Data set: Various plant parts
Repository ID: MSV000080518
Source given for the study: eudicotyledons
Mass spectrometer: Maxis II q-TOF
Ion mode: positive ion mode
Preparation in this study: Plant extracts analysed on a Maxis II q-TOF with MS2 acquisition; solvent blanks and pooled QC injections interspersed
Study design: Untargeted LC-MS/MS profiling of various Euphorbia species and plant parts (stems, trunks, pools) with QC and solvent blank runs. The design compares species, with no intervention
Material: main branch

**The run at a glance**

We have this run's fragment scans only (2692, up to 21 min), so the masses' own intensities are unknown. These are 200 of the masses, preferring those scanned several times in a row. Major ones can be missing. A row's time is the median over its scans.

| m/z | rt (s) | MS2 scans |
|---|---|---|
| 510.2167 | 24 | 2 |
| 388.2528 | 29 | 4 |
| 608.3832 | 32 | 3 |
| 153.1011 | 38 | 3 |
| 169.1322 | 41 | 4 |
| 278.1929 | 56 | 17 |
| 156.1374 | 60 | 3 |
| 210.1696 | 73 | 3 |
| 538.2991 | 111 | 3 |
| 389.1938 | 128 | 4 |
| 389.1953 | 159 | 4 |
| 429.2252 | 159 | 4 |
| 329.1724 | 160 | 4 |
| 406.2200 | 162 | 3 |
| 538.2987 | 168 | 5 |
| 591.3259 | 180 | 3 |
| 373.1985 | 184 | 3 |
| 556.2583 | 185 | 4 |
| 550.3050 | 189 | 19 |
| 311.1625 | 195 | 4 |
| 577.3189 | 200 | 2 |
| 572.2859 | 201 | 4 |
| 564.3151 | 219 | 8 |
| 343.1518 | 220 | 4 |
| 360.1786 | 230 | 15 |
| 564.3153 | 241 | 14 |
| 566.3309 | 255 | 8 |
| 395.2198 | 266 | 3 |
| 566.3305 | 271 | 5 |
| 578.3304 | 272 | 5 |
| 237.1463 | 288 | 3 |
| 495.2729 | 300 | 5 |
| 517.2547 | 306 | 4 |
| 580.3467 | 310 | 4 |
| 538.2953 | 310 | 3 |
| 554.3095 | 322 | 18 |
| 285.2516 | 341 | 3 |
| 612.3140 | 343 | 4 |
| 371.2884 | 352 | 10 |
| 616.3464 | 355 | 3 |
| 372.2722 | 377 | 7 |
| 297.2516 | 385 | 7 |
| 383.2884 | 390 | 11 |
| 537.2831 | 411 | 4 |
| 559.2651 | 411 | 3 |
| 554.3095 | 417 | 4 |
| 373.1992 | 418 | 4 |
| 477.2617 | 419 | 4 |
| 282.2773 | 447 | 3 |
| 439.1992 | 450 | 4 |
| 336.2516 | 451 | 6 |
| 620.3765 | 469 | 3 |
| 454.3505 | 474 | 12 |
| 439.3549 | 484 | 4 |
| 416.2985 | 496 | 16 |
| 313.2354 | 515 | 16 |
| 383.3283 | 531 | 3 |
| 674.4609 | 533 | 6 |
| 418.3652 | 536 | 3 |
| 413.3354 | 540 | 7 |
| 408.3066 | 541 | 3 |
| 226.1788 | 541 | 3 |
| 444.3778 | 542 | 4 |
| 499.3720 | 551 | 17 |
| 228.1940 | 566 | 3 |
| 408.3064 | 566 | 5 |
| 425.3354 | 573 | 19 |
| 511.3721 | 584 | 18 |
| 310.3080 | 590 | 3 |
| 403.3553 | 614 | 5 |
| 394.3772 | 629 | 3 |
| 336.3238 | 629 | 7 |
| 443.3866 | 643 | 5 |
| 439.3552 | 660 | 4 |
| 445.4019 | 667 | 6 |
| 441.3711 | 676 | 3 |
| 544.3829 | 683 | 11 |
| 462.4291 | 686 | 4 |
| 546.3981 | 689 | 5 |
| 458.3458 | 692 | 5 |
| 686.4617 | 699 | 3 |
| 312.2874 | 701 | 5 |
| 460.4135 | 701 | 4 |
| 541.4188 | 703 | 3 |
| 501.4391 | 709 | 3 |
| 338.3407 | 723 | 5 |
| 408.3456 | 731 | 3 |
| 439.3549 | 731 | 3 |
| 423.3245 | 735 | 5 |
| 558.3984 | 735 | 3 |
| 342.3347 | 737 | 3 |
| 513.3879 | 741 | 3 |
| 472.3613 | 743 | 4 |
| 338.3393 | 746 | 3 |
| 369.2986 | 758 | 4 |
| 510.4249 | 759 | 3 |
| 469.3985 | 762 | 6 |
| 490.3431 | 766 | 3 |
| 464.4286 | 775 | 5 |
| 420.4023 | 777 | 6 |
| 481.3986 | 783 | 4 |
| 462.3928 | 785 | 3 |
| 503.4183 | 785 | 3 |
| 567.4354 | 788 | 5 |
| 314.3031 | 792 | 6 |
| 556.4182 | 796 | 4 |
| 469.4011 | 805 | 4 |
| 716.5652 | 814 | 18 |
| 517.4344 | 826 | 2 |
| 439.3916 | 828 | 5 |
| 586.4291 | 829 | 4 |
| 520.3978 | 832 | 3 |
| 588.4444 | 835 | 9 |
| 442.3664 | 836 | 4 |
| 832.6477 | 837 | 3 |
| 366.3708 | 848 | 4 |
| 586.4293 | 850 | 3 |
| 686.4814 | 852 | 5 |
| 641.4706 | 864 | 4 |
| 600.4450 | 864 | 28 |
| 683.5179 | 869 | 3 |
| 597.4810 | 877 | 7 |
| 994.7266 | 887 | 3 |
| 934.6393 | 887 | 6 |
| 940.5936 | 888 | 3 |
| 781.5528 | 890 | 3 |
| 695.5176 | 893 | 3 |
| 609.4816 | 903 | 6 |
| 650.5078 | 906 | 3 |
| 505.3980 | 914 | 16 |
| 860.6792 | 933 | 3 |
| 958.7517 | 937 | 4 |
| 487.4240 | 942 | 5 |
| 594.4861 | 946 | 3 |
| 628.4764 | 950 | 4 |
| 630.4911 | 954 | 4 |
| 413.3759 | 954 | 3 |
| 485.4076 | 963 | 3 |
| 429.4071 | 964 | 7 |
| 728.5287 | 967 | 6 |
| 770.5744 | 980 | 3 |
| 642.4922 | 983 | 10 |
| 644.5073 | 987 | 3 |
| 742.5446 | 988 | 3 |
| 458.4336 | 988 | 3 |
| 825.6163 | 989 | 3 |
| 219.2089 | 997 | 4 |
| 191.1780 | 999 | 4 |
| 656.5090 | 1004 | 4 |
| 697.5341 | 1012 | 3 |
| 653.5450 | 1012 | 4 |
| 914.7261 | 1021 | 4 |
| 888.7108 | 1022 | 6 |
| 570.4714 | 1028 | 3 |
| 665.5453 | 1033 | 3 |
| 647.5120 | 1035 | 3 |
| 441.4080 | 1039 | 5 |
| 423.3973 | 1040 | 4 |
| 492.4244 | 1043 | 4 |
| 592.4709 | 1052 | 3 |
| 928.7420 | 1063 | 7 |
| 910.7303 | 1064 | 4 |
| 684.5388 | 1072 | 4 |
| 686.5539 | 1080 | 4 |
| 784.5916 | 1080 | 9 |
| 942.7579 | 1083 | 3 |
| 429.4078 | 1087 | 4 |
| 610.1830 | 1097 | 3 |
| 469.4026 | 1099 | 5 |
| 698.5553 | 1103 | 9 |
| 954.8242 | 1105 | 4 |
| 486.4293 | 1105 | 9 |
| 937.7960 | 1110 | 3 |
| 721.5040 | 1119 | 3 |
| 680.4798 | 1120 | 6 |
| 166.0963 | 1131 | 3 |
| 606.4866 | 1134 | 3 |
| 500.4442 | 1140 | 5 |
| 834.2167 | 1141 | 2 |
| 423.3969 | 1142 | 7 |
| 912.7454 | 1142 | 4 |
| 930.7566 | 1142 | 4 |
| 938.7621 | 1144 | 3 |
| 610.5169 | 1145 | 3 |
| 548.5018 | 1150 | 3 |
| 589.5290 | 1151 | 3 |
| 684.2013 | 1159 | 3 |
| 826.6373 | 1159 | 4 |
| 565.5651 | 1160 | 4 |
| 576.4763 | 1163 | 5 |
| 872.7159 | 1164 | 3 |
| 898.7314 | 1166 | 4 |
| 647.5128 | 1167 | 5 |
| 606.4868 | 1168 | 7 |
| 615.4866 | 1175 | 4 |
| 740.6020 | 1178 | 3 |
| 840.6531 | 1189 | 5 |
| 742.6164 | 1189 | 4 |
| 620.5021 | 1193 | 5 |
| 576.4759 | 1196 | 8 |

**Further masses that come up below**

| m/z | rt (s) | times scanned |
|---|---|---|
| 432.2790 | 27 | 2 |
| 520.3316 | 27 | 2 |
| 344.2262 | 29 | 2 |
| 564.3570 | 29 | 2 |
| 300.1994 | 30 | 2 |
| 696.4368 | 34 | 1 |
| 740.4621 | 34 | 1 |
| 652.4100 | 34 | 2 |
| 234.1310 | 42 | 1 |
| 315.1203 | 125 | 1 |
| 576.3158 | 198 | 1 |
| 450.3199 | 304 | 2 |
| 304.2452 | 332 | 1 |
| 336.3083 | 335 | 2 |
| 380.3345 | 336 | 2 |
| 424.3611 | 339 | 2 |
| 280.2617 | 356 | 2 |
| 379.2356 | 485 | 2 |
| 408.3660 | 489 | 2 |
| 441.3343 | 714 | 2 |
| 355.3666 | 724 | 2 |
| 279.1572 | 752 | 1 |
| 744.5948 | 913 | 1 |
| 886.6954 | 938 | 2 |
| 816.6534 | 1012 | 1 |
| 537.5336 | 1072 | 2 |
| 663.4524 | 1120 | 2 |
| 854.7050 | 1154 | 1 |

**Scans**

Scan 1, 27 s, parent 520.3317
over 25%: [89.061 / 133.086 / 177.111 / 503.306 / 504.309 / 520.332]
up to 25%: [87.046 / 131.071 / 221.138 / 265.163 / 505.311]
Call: [M+NH4]+ of C22H46O12, probably undecaethylene glycol, OCCOCCOCCOCCOCCOCCOCCOCCOCCOCCOCCO. Class: Organooxygen compounds.
Candidates for C22H46O12 [M+NH4]+, with the chance of each:
- undecaethylene glycol, OCCOCCOCCOCCOCCOCCOCCOCCOCCOCCOCCO: 86%
- something else: 14%
Peak assignments:
- 520.332: C22H50NO12+ precursor
- 503.306: C22H47O12+ (NH3 lost)
- 265.163: C12H25O6+ (*CCOCCOCCOCCOCCOCCO)
- 221.138: C10H21O5+ (*CCOCCOCCOCCOCCO)
- 177.111: C8H17O4+ (*CCOCCOCCOCCO)
- 133.086: C6H13O3+ (*CCOCCOCCO)
- 131.071: C6H11O3+
- 89.061: C4H9O2+ (*CCOCCO)
- 87.046: C4H7O2+

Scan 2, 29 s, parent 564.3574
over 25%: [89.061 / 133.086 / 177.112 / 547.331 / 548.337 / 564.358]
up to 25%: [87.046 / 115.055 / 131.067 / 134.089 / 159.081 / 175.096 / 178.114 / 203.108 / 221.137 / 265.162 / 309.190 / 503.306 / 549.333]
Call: Formula C24H50O13, ion [M+NH4]+. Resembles dodecaethylene glycol (OCCOCCOCCOCCOCCOCCOCCOCCOCCOCCOCCOCCO) but not peak for peak; possibly an isomer. Compound class: Organic oxygen compounds > Organooxygen compounds.
Peak assignments:
- 564.358: C24H54NO13+ precursor
- 547.331: C24H51O13+ (NH3 lost)
- 503.306: C22H47O12+ (C2H7NO lost)
- 309.190: C14H29O7+
- 265.162: C12H25O6+
- 221.137: C10H21O5+
- 177.112: C8H17O4+
- 175.096: C8H15O4+
- 133.086: C6H13O3+
- 89.061: C4H9O2+

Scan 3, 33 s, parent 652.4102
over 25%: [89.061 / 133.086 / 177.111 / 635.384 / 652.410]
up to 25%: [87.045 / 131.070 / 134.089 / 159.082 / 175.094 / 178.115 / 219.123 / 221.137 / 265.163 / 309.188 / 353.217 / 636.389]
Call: [M+NH4]+ of C28H58O15. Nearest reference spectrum HO-PEG14-OH, OCCOCCOCCOCCOCCOCCOCCOCCOCCOCCOCCOCCOCCOCCO; the fit is partial, so an isomer is as likely.
Peak assignments:
- 652.410: C28H62NO15+ precursor
- 353.217: C16H33O8+
- 221.137: C10H21O5+
- 177.111: C8H17O4+
- 175.094: C8H15O4+
- 133.086: C6H13O3+
- 131.070: C6H11O3+
- 89.061: C4H9O2+
- 87.045: C4H7O2+

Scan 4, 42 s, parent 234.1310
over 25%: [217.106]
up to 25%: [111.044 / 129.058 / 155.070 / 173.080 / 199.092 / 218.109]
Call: [M+NH4]+ of C10H16O5, probably Lactone G (AA-DEG), O=C1CCCCC(=O)OCCOCCO1.
Candidates for C10H16O5 [M+NH4]+, with the chance of each:
- Lactone G (AA-DEG), O=C1CCCCC(=O)OCCOCCO1: 84%
- something else: 16%
Peak assignments:
- 217.106: C10H17O5+ (NH3 lost)
- 173.080: C8H13O4+ (C2H7NO lost)
- 155.070: C8H11O3+
- 111.044: C6H7O2+

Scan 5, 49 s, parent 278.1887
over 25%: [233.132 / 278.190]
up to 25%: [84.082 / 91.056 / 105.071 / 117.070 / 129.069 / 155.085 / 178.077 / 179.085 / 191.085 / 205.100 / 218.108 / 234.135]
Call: C20H23N, seen as [M+H]+. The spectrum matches Amitriptyline, CN(C)CCC=C1c2ccccc2CCc2ccccc21 (MSI level 2). Class: Benzenoids > Dibenzocycloheptenes.
Peak assignments:
- 278.190: C20H24N+ precursor
- 233.132: C18H17+ (C2H7N lost)
- 205.100: C16H13+ (*C=C1c2ccccc2CCc2ccccc21)
- 191.085: C15H11+ (C5H13N lost)
- 179.085: C14H11+ (C6H13N lost)
- 155.085: C12H11+
- 129.069: C10H9+
- 117.070: C9H9+
- 105.071: C8H9+
- 91.056: C7H7+ benzyl/tropylium
- 84.082: C5H10N+

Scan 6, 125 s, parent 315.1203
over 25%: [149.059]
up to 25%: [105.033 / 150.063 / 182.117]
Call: [M+H]+ of C18H18O5, probably Diethylene glycol dibenzoate, O=C(OCCOCCOC(=O)c1ccccc1)c1ccccc1. This scan alone may not settle the call.
Candidates for C18H18O5 [M+H]+, with the chance of each:
- Diethylene glycol dibenzoate, O=C(OCCOCCOC(=O)c1ccccc1)c1ccccc1: 78%
- something else: 22%
Peak assignments:
- 149.059: C9H9O2+ (*CCOC(=O)c1ccccc1)
- 105.033: C7H5O+ benzoyl

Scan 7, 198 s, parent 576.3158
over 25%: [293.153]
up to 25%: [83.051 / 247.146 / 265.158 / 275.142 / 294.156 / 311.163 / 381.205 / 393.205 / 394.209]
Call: [M+NH4]+ of C31H42O9; a weak lead is CC=C(C)C(=O)OCC1(C)C2C3C=C(COC(C)=O)CC4(O)C(=O)C(C)=CC4C3(O)C(C)CC21OC(=O)C(C)C or something close to it. Class: Prenol lipids.
Candidates for C31H42O9 [M+NH4]+, with the chance of each:
- CC=C(C)C(=O)OCC1(C)C2C3C=C(COC(C)=O)CC4(O)C(=O)C(C)=CC4C3(O)C(C)CC21OC(=O)C(C)C: 18%
- CC=C(C)C(=O)OC12CC(C)C3(O)C(C=C(COC(C)=O)CC4(O)C(=O)C(C)=CC43)C1C2(C)COC(=O)C(C)C: 11%
- something else: 71%
Peak assignments:
- 381.205: C24H29O4+
- 311.163: C20H23O3+
- 293.153: C20H21O2+
- 275.142: C20H19O+
- 265.158: C19H21O+
- 247.146: C19H19+

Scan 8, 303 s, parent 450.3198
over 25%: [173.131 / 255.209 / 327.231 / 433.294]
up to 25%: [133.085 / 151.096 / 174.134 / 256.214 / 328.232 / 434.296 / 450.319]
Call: Tentatively CC(C)c1ccc2c(c1)CCC1C(C)(C(=O)OCCOCCOCCO)CCCC21C (C26H40O5, [M+NH4]+).
Candidates for C26H40O5 [M+NH4]+, with the chance of each:
- CC(C)c1ccc2c(c1)CCC1C(C)(C(=O)OCCOCCOCCO)CCCC21C: 64%
- something else: 36%
Peak assignments:
- 450.319: C26H44NO5+ precursor
- 433.294: C26H41O5+ (NH3 lost)
- 255.209: C19H27+
- 173.131: C13H17+
- 151.096: C6H15O4+

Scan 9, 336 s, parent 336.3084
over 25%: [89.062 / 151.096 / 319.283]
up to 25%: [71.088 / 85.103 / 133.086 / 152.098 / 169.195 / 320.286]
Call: Likely Triethylene Glycol Monododecyl Ether, CCCCCCCCCCCCOCCOCCOCCO or a close isomer (C18H38O4, [M+NH4]+). Class: Organooxygen compounds.
Peak assignments:
- 319.283: C18H39O4+ (NH3 lost)
- 169.195: C12H25+
- 151.096: C6H15O4+

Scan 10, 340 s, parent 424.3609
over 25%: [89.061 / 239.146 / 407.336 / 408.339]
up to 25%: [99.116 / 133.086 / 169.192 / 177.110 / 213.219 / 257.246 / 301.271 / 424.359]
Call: [M+NH4]+ of C22H46O6; a weak lead is Laureth-5, CCCCCCCCCCCCOCCOCCOCCOCCOCCO or something close to it. Class: Organooxygen compounds.
Peak assignments:
- 424.359: C22H50NO6+ precursor
- 407.336: C22H47O6+ (NH3 lost)
- 239.146: C10H23O6+
- 213.219: C14H29O+
- 99.116: C7H15+

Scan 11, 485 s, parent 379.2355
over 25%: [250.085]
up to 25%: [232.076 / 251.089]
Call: Octocrylene, CCCCC(CC)COC(=O)C(C#N)=C(c1ccccc1)c1ccccc1 or a close isomer (C24H27NO2, [M+NH4]+). Class: Benzene and substituted derivatives.
Candidates for C24H27NO2 [M+NH4]+, with the chance of each:
- Octocrylene, CCCCC(CC)COC(=O)C(C#N)=C(c1ccccc1)c1ccccc1: 38%
- octan-2-yl 2-cyano-3,3-diphenylprop-2-enoate, CCCCCCC(C)OC(=O)C(C#N)=C(c1ccccc1)c1ccccc1: 4%
- something else: 58%
Peak assignments:
- 250.085: C16H12NO2+

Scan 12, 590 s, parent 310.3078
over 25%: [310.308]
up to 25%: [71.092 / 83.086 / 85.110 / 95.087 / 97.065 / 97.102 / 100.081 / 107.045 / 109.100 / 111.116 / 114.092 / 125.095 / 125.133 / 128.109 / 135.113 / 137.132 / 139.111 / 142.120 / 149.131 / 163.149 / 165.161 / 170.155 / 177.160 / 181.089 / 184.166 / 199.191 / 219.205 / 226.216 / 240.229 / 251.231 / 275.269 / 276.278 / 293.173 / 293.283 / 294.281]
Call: Likely the lipid FA 20:1 amide (C20H39NO, [M+H]+).
Peak assignments:
- 310.308: C20H40NO+ precursor
- 294.281: C19H36NO+ (CH4 lost)
- 293.283: C20H37O+ (NH3 lost)
- 240.229: C15H30NO+ (C5H10 lost)
- 226.216: C14H28NO+ (C6H12 lost)
- 170.155: C10H20NO+
- 163.149: C12H19+
- 149.131: C11H17+
- 139.111: C9H15O+
- 137.132: C10H17+
- 125.133: C9H17+
- 125.095: C8H13O+
- 114.092: C6H12NO+
- 111.116: C8H15+
- 109.100: C8H13+
- 97.102: C7H13+
- 97.065: C6H9O+
- 95.087: C7H11+
- 83.086: C6H11+

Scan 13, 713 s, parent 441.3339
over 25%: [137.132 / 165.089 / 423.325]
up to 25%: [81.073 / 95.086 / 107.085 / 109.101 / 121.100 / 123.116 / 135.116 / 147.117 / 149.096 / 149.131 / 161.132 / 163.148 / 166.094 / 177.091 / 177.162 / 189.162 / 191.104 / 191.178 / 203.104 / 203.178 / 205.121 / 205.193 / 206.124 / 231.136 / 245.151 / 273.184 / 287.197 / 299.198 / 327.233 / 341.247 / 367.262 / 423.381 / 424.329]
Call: [M+H]+ of C29H44O3; a weak lead is Vatiquinone, CC(C)=CCCC(C)=CCCC(C)=CCCC(C)(O)CCC1=C(C)C(=O)C(C)=C(C)C1=O or something close to it. Class: Prenol lipids.
Candidates for C29H44O3 [M+H]+, with the chance of each:
- Vatiquinone, CC(C)=CCCC(C)=CCCC(C)=CCCC(C)(O)CCC1=C(C)C(=O)C(C)=C(C)C1=O: 33%
- CC(C)=CCCC(C)=CCCC(C)=CCCC1(C)CCc2c(CO)c(O)c(C)c(C)c2O1: 5%
- 13'-hydroxy-alpha-tocotrienol, CC(=CCCC(C)=CCCC(C)=CCCC1(C)CCc2c(C)c(O)c(C)c(C)c2O1)CO: 5%
- CCC(C)=CCCC(C)=CCCC(C)=CCC(C)(O)CCC1=C(C)C(=O)C(C)=C(C)C1=O: 3%
- something else: 54%
Peak assignments:
- 423.325: C29H43O2+ (H2O lost)
- 367.262: C25H35O2+ (C4H10O lost)
- 341.247: C23H33O2+
- 327.233: C22H31O2+
- 299.198: C20H27O2+
- 287.197: C19H27O2+
- 273.184: C18H25O2+
- 245.151: C16H21O2+
- 231.136: C15H19O2+
- 205.193: C15H25+
- 205.121: C13H17O2+
- 203.178: C15H23+
- 203.104: C13H15O2+
- 191.178: C14H23+
- 191.104: C12H15O2+
- 189.162: C14H21+
- 177.162: C13H21+
- 177.091: C11H13O2+
- 165.089: C10H13O2+
- 163.148: C12H19+
- 161.132: C12H17+
- 149.131: C11H17+
- 149.096: C10H13O+
- 147.117: C11H15+
- 137.132: C10H17+
- 135.116: C10H15+
- 123.116: C9H15+
- 121.100: C9H13+
- 109.101: C8H13+
- 107.085: C8H11+
- 95.086: C7H11+

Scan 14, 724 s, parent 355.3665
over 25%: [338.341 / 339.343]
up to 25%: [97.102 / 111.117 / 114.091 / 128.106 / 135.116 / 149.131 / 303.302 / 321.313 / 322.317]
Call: A weak lead: FA 22:1 amide, C22H43NO, [M+NH4]+. Another ion of the same compound would help confirm this.
Peak assignments:
- 338.341: C22H44NO+ (NH3 lost)
- 149.131: C11H17+
- 135.116: C10H15+
- 128.106: C7H14NO+
- 114.091: C6H12NO+
- 111.117: C8H15+
- 97.102: C7H13+

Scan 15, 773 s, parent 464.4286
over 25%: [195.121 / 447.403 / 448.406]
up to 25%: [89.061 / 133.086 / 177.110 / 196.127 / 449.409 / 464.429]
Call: [M+NH4]+ of C26H54O5; a weak lead is 2-[2-[2-(2-octadecoxyethoxy)ethoxy]ethoxy]ethanol, CCCCCCCCCCCCCCCCCCOCCOCCOCCOCCO or something close to it. Class: Organooxygen compounds.
Peak assignments:
- 464.429: C26H58NO5+ precursor
- 447.403: C26H55O5+ (NH3 lost)
- 195.121: C8H19O5+

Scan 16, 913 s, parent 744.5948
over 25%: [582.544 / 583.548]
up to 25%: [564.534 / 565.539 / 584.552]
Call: [M+H]+ of HexCer 36:1;O3, C42H81NO9.
Peak assignments:
- 582.544: C36H72NO4+
- 564.534: C36H70NO3+

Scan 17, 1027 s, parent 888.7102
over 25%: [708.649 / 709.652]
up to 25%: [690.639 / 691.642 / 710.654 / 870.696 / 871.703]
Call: Likely the lipid HexCer 44:1;O5 (C50H97NO11, [M+H]+).
Peak assignments:
- 870.696: C50H96NO10+ (H2O lost)
- 708.649: C44H86NO5+
- 691.642: C48H83O2+
- 690.639: C44H84NO4+

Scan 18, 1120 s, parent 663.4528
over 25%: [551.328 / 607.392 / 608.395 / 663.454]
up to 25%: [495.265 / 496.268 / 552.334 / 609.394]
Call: Putatively Tris(2,4-di-tert-butylphenyl)phosphate (C42H63O4P, [M+H]+): CC(C)(C)c1ccc(OP(=O)(Oc2ccc(C(C)(C)C)cc2C(C)(C)C)Oc2ccc(C(C)(C)C)cc2C(C)(C)C)c(C(C)(C)C)c1 A positional isomer or stereoisomer could give the same spectrum. Belongs to Organic phosphoric acids and derivatives.
Peak assignments:
- 663.454: C42H64O4P+ precursor
- 607.392: C38H56O4P+ (C4H8 lost)
- 551.328: C34H48O4P+
- 495.265: C30H40O4P+

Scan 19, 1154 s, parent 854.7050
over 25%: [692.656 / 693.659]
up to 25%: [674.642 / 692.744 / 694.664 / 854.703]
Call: [M+H-H2O]+ of HexCer 44:1;O4, C50H97NO10.
Peak assignments:
- 854.703: C50H96NO9+ precursor
- 692.656: C44H86NO4+
- 674.642: C44H84NO3+

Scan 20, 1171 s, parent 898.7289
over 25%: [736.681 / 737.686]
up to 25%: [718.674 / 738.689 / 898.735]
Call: A weak lead: HexCer 46:2;O4, C52H99NO10, [M+H]+.
Peak assignments:
- 898.735: C52H100NO10+ precursor
- 736.681: C46H90NO5+
- 718.674: C46H88NO4+

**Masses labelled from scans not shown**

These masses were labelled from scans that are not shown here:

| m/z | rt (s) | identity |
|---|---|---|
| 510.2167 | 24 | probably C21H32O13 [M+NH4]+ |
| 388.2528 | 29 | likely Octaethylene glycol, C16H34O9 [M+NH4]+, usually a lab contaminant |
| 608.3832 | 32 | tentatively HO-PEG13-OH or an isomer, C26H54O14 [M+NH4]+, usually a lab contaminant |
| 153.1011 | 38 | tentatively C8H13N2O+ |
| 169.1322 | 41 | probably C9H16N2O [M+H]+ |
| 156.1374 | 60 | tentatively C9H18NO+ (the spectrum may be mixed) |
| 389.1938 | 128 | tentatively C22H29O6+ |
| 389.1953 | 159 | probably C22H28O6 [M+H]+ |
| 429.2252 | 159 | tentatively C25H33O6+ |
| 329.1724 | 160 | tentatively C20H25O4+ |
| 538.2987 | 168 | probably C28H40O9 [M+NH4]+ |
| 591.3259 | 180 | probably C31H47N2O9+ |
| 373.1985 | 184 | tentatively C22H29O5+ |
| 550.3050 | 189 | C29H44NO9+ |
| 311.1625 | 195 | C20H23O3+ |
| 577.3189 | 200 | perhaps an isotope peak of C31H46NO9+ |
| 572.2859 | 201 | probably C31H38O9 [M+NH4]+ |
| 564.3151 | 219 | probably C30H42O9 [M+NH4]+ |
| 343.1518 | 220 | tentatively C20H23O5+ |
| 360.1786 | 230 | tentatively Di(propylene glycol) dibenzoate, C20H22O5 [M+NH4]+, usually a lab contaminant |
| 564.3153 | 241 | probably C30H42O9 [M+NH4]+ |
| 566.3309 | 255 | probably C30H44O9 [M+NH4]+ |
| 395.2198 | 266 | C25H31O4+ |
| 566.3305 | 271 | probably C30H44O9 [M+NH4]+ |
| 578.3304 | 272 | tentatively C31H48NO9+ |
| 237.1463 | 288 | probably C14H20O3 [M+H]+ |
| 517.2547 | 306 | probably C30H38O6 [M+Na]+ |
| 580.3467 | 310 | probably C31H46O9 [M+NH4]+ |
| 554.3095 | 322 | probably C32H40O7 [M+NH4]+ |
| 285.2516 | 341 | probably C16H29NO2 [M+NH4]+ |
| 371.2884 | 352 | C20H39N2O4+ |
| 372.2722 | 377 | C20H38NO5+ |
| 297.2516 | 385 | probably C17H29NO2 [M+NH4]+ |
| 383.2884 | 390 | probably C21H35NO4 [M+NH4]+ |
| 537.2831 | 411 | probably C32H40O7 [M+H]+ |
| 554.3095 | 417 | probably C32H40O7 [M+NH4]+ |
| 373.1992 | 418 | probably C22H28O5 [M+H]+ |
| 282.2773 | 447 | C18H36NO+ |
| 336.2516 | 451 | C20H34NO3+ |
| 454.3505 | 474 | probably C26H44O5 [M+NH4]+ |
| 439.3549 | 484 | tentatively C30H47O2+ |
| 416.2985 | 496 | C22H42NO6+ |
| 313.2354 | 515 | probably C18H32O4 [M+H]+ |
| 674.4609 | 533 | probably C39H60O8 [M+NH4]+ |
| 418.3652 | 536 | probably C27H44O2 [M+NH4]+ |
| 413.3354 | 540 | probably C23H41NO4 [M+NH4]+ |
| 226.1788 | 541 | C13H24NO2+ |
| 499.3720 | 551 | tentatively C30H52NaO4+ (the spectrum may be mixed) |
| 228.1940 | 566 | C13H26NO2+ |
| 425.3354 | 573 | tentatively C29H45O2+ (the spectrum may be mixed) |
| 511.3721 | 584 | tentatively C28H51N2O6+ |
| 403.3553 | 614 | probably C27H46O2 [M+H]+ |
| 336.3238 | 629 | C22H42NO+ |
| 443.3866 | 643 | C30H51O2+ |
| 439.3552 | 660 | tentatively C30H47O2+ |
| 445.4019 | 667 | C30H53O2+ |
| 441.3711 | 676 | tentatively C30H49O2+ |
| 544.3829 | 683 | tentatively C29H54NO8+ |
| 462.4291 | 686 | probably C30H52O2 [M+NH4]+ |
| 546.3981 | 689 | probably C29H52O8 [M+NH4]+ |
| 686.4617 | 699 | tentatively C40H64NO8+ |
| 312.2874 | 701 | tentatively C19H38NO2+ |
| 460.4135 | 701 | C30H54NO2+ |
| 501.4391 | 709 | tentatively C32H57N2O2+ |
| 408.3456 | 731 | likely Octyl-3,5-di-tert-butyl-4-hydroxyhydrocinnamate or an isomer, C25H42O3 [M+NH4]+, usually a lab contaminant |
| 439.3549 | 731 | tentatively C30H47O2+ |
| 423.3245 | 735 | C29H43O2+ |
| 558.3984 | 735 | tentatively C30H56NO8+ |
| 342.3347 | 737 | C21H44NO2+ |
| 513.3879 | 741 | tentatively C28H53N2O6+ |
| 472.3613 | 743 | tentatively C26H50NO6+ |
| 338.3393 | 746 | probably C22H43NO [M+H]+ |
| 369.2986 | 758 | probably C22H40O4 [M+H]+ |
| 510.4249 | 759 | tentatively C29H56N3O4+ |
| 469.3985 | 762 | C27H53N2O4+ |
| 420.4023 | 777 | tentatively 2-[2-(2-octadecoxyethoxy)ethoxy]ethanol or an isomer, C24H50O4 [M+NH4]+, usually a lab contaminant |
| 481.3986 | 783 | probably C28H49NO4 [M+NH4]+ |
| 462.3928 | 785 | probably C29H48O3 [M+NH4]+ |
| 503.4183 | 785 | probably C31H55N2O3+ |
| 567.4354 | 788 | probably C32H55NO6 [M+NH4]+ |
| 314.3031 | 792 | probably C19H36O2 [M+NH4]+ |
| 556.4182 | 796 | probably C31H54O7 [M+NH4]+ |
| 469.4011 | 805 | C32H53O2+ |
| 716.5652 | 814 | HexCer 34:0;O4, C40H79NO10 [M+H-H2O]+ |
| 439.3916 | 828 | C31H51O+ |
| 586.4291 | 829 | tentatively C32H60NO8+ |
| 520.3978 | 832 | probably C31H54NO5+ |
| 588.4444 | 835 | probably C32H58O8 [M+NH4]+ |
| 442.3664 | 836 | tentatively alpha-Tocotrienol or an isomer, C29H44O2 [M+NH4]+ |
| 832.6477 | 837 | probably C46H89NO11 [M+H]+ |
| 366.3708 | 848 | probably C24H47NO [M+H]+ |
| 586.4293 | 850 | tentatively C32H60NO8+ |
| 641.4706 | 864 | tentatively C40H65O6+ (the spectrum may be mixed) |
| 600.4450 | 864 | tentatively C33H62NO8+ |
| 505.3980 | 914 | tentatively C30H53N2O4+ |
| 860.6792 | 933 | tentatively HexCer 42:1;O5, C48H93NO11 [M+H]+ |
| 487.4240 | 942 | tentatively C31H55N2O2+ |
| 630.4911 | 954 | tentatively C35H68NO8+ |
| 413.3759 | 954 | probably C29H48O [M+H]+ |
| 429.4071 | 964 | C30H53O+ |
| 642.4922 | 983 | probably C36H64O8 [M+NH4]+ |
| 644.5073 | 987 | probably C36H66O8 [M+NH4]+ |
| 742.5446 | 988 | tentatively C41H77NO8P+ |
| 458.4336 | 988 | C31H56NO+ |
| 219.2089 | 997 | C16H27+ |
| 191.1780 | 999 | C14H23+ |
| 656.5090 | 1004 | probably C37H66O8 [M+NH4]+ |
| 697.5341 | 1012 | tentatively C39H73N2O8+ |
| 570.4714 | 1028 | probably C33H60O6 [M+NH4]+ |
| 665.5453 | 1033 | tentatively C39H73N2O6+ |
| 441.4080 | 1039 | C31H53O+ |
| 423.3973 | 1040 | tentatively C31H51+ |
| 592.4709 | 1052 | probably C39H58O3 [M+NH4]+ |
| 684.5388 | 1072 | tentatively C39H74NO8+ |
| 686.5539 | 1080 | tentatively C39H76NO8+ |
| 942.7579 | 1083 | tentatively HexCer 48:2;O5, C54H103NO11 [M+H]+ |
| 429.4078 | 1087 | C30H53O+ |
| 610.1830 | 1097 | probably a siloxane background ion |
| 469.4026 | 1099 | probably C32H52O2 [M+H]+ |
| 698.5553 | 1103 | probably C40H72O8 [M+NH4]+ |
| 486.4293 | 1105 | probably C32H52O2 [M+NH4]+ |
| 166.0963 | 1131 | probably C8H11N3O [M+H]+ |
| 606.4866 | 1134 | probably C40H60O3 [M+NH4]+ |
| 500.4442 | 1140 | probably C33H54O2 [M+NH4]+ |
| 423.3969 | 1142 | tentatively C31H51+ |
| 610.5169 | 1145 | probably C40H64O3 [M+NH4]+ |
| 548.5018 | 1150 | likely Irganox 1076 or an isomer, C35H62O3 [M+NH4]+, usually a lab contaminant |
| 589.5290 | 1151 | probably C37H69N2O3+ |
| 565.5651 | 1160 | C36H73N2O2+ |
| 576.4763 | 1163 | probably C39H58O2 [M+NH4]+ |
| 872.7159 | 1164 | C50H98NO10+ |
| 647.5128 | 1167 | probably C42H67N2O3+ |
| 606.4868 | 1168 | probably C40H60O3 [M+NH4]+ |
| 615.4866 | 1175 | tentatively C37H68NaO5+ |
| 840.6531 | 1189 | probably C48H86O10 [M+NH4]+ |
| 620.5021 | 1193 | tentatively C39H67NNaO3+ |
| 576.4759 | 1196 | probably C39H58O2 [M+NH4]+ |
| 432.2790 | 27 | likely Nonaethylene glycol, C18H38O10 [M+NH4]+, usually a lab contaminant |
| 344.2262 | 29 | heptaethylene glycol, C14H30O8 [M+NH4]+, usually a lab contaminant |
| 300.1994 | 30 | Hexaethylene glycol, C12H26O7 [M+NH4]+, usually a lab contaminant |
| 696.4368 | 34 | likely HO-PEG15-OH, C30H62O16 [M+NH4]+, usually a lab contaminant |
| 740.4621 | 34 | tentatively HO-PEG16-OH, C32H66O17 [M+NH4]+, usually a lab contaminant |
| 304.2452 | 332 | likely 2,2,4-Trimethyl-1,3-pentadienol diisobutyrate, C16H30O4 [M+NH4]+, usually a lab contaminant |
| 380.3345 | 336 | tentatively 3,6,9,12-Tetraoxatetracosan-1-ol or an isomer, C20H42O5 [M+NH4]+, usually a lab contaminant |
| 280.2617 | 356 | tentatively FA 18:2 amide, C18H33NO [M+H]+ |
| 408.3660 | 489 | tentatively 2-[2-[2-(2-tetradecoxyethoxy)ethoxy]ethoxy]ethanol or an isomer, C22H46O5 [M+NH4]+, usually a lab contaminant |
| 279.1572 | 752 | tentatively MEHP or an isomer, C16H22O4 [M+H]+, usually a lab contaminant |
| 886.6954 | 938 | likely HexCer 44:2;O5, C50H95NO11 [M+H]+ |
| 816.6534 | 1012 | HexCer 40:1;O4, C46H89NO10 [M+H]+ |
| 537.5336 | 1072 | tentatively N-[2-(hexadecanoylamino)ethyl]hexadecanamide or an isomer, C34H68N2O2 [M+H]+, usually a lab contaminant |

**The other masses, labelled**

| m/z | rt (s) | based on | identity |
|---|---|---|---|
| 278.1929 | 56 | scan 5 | putatively Amitriptyline, C20H23N [M+H]+ |
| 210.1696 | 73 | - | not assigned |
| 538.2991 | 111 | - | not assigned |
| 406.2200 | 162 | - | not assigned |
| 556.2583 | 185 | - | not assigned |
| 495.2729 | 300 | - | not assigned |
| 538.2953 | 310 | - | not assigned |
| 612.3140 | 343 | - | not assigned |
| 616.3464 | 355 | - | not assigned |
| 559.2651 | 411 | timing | probably [M+Na]+ of the molecule that gives 537.2831 (C32H40O7) |
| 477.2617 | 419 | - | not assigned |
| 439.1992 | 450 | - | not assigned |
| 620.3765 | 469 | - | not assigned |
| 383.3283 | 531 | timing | probably [M+H-H2O]+ of the molecule that gives 418.3652 (C27H44O2) |
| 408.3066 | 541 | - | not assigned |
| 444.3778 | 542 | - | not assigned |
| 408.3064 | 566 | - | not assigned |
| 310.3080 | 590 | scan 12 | likely FA 20:1 amide, C20H39NO [M+H]+, usually a lab contaminant |
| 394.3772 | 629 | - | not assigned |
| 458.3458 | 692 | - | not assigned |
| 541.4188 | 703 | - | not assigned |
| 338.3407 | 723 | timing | probably [M+H]+ of the molecule that gives 355.3666 (tentatively FA 22:1 amide), usually a lab contaminant |
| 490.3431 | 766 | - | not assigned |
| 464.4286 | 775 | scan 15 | tentatively 2-[2-[2-(2-octadecoxyethoxy)ethoxy]ethoxy]ethanol or an isomer, C26H54O5 [M+NH4]+, usually a lab contaminant |
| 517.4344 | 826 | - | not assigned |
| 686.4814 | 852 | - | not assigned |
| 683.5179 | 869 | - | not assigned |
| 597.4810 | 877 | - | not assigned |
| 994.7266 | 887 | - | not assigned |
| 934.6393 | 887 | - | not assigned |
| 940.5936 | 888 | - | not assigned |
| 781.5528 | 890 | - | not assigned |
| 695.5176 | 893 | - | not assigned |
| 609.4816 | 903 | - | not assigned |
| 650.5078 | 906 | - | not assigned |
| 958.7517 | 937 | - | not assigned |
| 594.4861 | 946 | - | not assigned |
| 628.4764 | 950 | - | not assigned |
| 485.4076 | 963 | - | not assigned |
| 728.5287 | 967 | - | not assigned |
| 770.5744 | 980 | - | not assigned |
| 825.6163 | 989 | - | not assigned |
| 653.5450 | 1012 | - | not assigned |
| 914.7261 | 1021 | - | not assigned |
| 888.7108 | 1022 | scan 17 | likely HexCer 44:1;O5, C50H97NO11 [M+H]+ |
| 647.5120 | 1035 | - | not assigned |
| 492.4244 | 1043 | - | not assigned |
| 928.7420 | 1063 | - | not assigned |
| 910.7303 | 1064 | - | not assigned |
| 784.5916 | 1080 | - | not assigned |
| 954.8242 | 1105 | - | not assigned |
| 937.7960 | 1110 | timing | probably [2M+H]+ of the molecule that gives 486.4293 (C32H52O2) |
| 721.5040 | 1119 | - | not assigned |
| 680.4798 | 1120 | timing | probably [M+NH4]+ of the molecule that gives 663.4524 (putatively Tris(2,4-di-tert-butylphenyl)phosphate), usually a lab contaminant |
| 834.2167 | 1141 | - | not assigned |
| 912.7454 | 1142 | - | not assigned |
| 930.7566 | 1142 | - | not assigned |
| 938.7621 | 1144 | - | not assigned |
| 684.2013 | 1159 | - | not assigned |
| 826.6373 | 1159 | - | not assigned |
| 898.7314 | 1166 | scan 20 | tentatively HexCer 46:2;O4, C52H99NO10 [M+H]+ |
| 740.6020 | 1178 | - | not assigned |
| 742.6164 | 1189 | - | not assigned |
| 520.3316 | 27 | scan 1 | likely undecaethylene glycol, C22H46O12 [M+NH4]+, usually a lab contaminant |
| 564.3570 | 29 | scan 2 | tentatively dodecaethylene glycol or an isomer, C24H50O13 [M+NH4]+, usually a lab contaminant |
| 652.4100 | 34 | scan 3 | tentatively HO-PEG14-OH or an isomer, C28H58O15 [M+NH4]+, usually a lab contaminant |
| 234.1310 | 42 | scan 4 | likely Lactone G (AA-DEG), C10H16O5 [M+NH4]+, usually a lab contaminant |
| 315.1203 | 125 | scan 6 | likely Diethylene glycol dibenzoate, C18H18O5 [M+H]+, usually a lab contaminant |
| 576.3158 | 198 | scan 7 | tentatively CC=C(C)C(=O)OCC1(C)C2C3C=C(COC(C)=O)CC4(O)C(=O)C(C)=CC4C3(O)C(C)CC21OC(=O)C(C)C or an isomer, C31H42O9 [M+NH4]+ |
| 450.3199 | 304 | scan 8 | tentatively CC(C)c1ccc2c(c1)CCC1C(C)(C(=O)OCCOCCOCCO)CCCC21C, C26H40O5 [M+NH4]+, usually a lab contaminant |
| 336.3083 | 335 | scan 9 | likely Triethylene Glycol Monododecyl Ether or an isomer, C18H38O4 [M+NH4]+, usually a lab contaminant |
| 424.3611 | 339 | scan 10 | tentatively Laureth-5 or an isomer, C22H46O6 [M+NH4]+, usually a lab contaminant |
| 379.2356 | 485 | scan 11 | Octocrylene or an isomer, C24H27NO2 [M+NH4]+, usually a lab contaminant |
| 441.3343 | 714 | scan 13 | tentatively Vatiquinone or an isomer, C29H44O3 [M+H]+ |
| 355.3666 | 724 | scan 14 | tentatively FA 22:1 amide, C22H43NO [M+NH4]+, usually a lab contaminant |
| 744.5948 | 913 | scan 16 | HexCer 36:1;O3, C42H81NO9 [M+H]+ |
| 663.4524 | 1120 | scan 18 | putatively Tris(2,4-di-tert-butylphenyl)phosphate, C42H63O4P [M+H]+, usually a lab contaminant |
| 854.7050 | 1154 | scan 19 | HexCer 44:1;O4, C50H97NO10 [M+H-H2O]+ |

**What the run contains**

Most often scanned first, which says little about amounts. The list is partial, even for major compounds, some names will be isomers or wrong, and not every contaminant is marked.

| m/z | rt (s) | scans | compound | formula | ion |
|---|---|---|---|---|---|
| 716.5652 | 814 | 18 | HexCer 34:0;O4 | C40H79NO10 | [M+H-H2O]+ |
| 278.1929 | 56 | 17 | putatively Amitriptyline | C20H23N | [M+H]+ |
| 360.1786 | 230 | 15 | tentatively Di(propylene glycol) dibenzoate, usually a lab contaminant | C20H22O5 | [M+NH4]+ |
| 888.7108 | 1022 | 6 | likely HexCer 44:1;O5 | C50H97NO11 | [M+H]+ |
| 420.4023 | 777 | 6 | tentatively 2-[2-(2-octadecoxyethoxy)ethoxy]ethanol or an isomer, usually a lab contaminant | C24H50O4 | [M+NH4]+ |
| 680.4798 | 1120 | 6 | putatively Tris(2,4-di-tert-butylphenyl)phosphate, usually a lab contaminant | C42H63O4P | probably [M+NH4]+ |
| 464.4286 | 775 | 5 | tentatively 2-[2-[2-(2-octadecoxyethoxy)ethoxy]ethoxy]ethanol or an isomer, usually a lab contaminant | C26H54O5 | [M+NH4]+ |
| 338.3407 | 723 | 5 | tentatively FA 22:1 amide, usually a lab contaminant | C22H43NO | probably [M+H]+ |
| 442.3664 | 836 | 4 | tentatively alpha-Tocotrienol or an isomer | C29H44O2 | [M+NH4]+ |
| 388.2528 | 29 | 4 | likely Octaethylene glycol, usually a lab contaminant | C16H34O9 | [M+NH4]+ |
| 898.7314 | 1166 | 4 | tentatively HexCer 46:2;O4 | C52H99NO10 | [M+H]+ |
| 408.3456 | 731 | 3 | likely Octyl-3,5-di-tert-butyl-4-hydroxyhydrocinnamate or an isomer, usually a lab contaminant | C25H42O3 | [M+NH4]+ |
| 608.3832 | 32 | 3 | tentatively HO-PEG13-OH or an isomer, usually a lab contaminant | C26H54O14 | [M+NH4]+ |
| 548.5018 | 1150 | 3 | likely Irganox 1076 or an isomer, usually a lab contaminant | C35H62O3 | [M+NH4]+ |
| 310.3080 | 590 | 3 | likely FA 20:1 amide, usually a lab contaminant | C20H39NO | [M+H]+ |
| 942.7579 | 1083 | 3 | tentatively HexCer 48:2;O5 | C54H103NO11 | [M+H]+ |
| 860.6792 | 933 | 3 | tentatively HexCer 42:1;O5 | C48H93NO11 | [M+H]+ |
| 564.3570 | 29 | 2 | tentatively dodecaethylene glycol or an isomer, usually a lab contaminant | C24H50O13 | [M+NH4]+ |
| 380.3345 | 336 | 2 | tentatively 3,6,9,12-Tetraoxatetracosan-1-ol or an isomer, usually a lab contaminant | C20H42O5 | [M+NH4]+ |
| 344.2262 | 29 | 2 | heptaethylene glycol, usually a lab contaminant | C14H30O8 | [M+NH4]+ |
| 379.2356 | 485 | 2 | Octocrylene or an isomer, usually a lab contaminant | C24H27NO2 | [M+NH4]+ |
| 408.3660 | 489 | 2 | tentatively 2-[2-[2-(2-tetradecoxyethoxy)ethoxy]ethoxy]ethanol or an isomer, usually a lab contaminant | C22H46O5 | [M+NH4]+ |
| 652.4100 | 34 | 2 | tentatively HO-PEG14-OH or an isomer, usually a lab contaminant | C28H58O15 | [M+NH4]+ |
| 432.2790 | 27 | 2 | likely Nonaethylene glycol, usually a lab contaminant | C18H38O10 | [M+NH4]+ |
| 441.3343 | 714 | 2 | tentatively Vatiquinone or an isomer | C29H44O3 | [M+H]+ |
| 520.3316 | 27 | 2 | likely undecaethylene glycol, usually a lab contaminant | C22H46O12 | [M+NH4]+ |
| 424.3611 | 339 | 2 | tentatively Laureth-5 or an isomer, usually a lab contaminant | C22H46O6 | [M+NH4]+ |
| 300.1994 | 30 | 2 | Hexaethylene glycol, usually a lab contaminant | C12H26O7 | [M+NH4]+ |
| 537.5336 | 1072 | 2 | tentatively N-[2-(hexadecanoylamino)ethyl]hexadecanamide or an isomer, usually a lab contaminant | C34H68N2O2 | [M+H]+ |
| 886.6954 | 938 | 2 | likely HexCer 44:2;O5 | C50H95NO11 | [M+H]+ |
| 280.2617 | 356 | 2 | tentatively FA 18:2 amide | C18H33NO | [M+H]+ |
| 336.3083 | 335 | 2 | likely Triethylene Glycol Monododecyl Ether or an isomer, usually a lab contaminant | C18H38O4 | [M+NH4]+ |
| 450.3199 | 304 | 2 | tentatively CC(C)c1ccc2c(c1)CCC1C(C)(C(=O)OCCOCCOCCO)CCCC21C, usually a lab contaminant | C26H40O5 | [M+NH4]+ |
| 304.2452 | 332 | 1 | likely 2,2,4-Trimethyl-1,3-pentadienol diisobutyrate, usually a lab contaminant | C16H30O4 | [M+NH4]+ |
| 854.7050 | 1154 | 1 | HexCer 44:1;O4 | C50H97NO10 | [M+H-H2O]+ |
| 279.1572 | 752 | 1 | tentatively MEHP or an isomer, usually a lab contaminant | C16H22O4 | [M+H]+ |
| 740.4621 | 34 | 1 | tentatively HO-PEG16-OH, usually a lab contaminant | C32H66O17 | [M+NH4]+ |
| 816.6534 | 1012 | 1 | HexCer 40:1;O4 | C46H89NO10 | [M+H]+ |
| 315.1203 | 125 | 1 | likely Diethylene glycol dibenzoate, usually a lab contaminant | C18H18O5 | [M+H]+ |
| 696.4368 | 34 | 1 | likely HO-PEG15-OH, usually a lab contaminant | C30H62O16 | [M+NH4]+ |
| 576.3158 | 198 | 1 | tentatively CC=C(C)C(=O)OCC1(C)C2C3C=C(COC(C)=O)CC4(O)C(=O)C(C)=CC4C3(O)C(C)CC21OC(=O)C(C)C or an isomer | C31H42O9 | [M+NH4]+ |
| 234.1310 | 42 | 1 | likely Lactone G (AA-DEG), usually a lab contaminant | C10H16O5 | [M+NH4]+ |
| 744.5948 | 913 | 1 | HexCer 36:1;O3 | C42H81NO9 | [M+H]+ |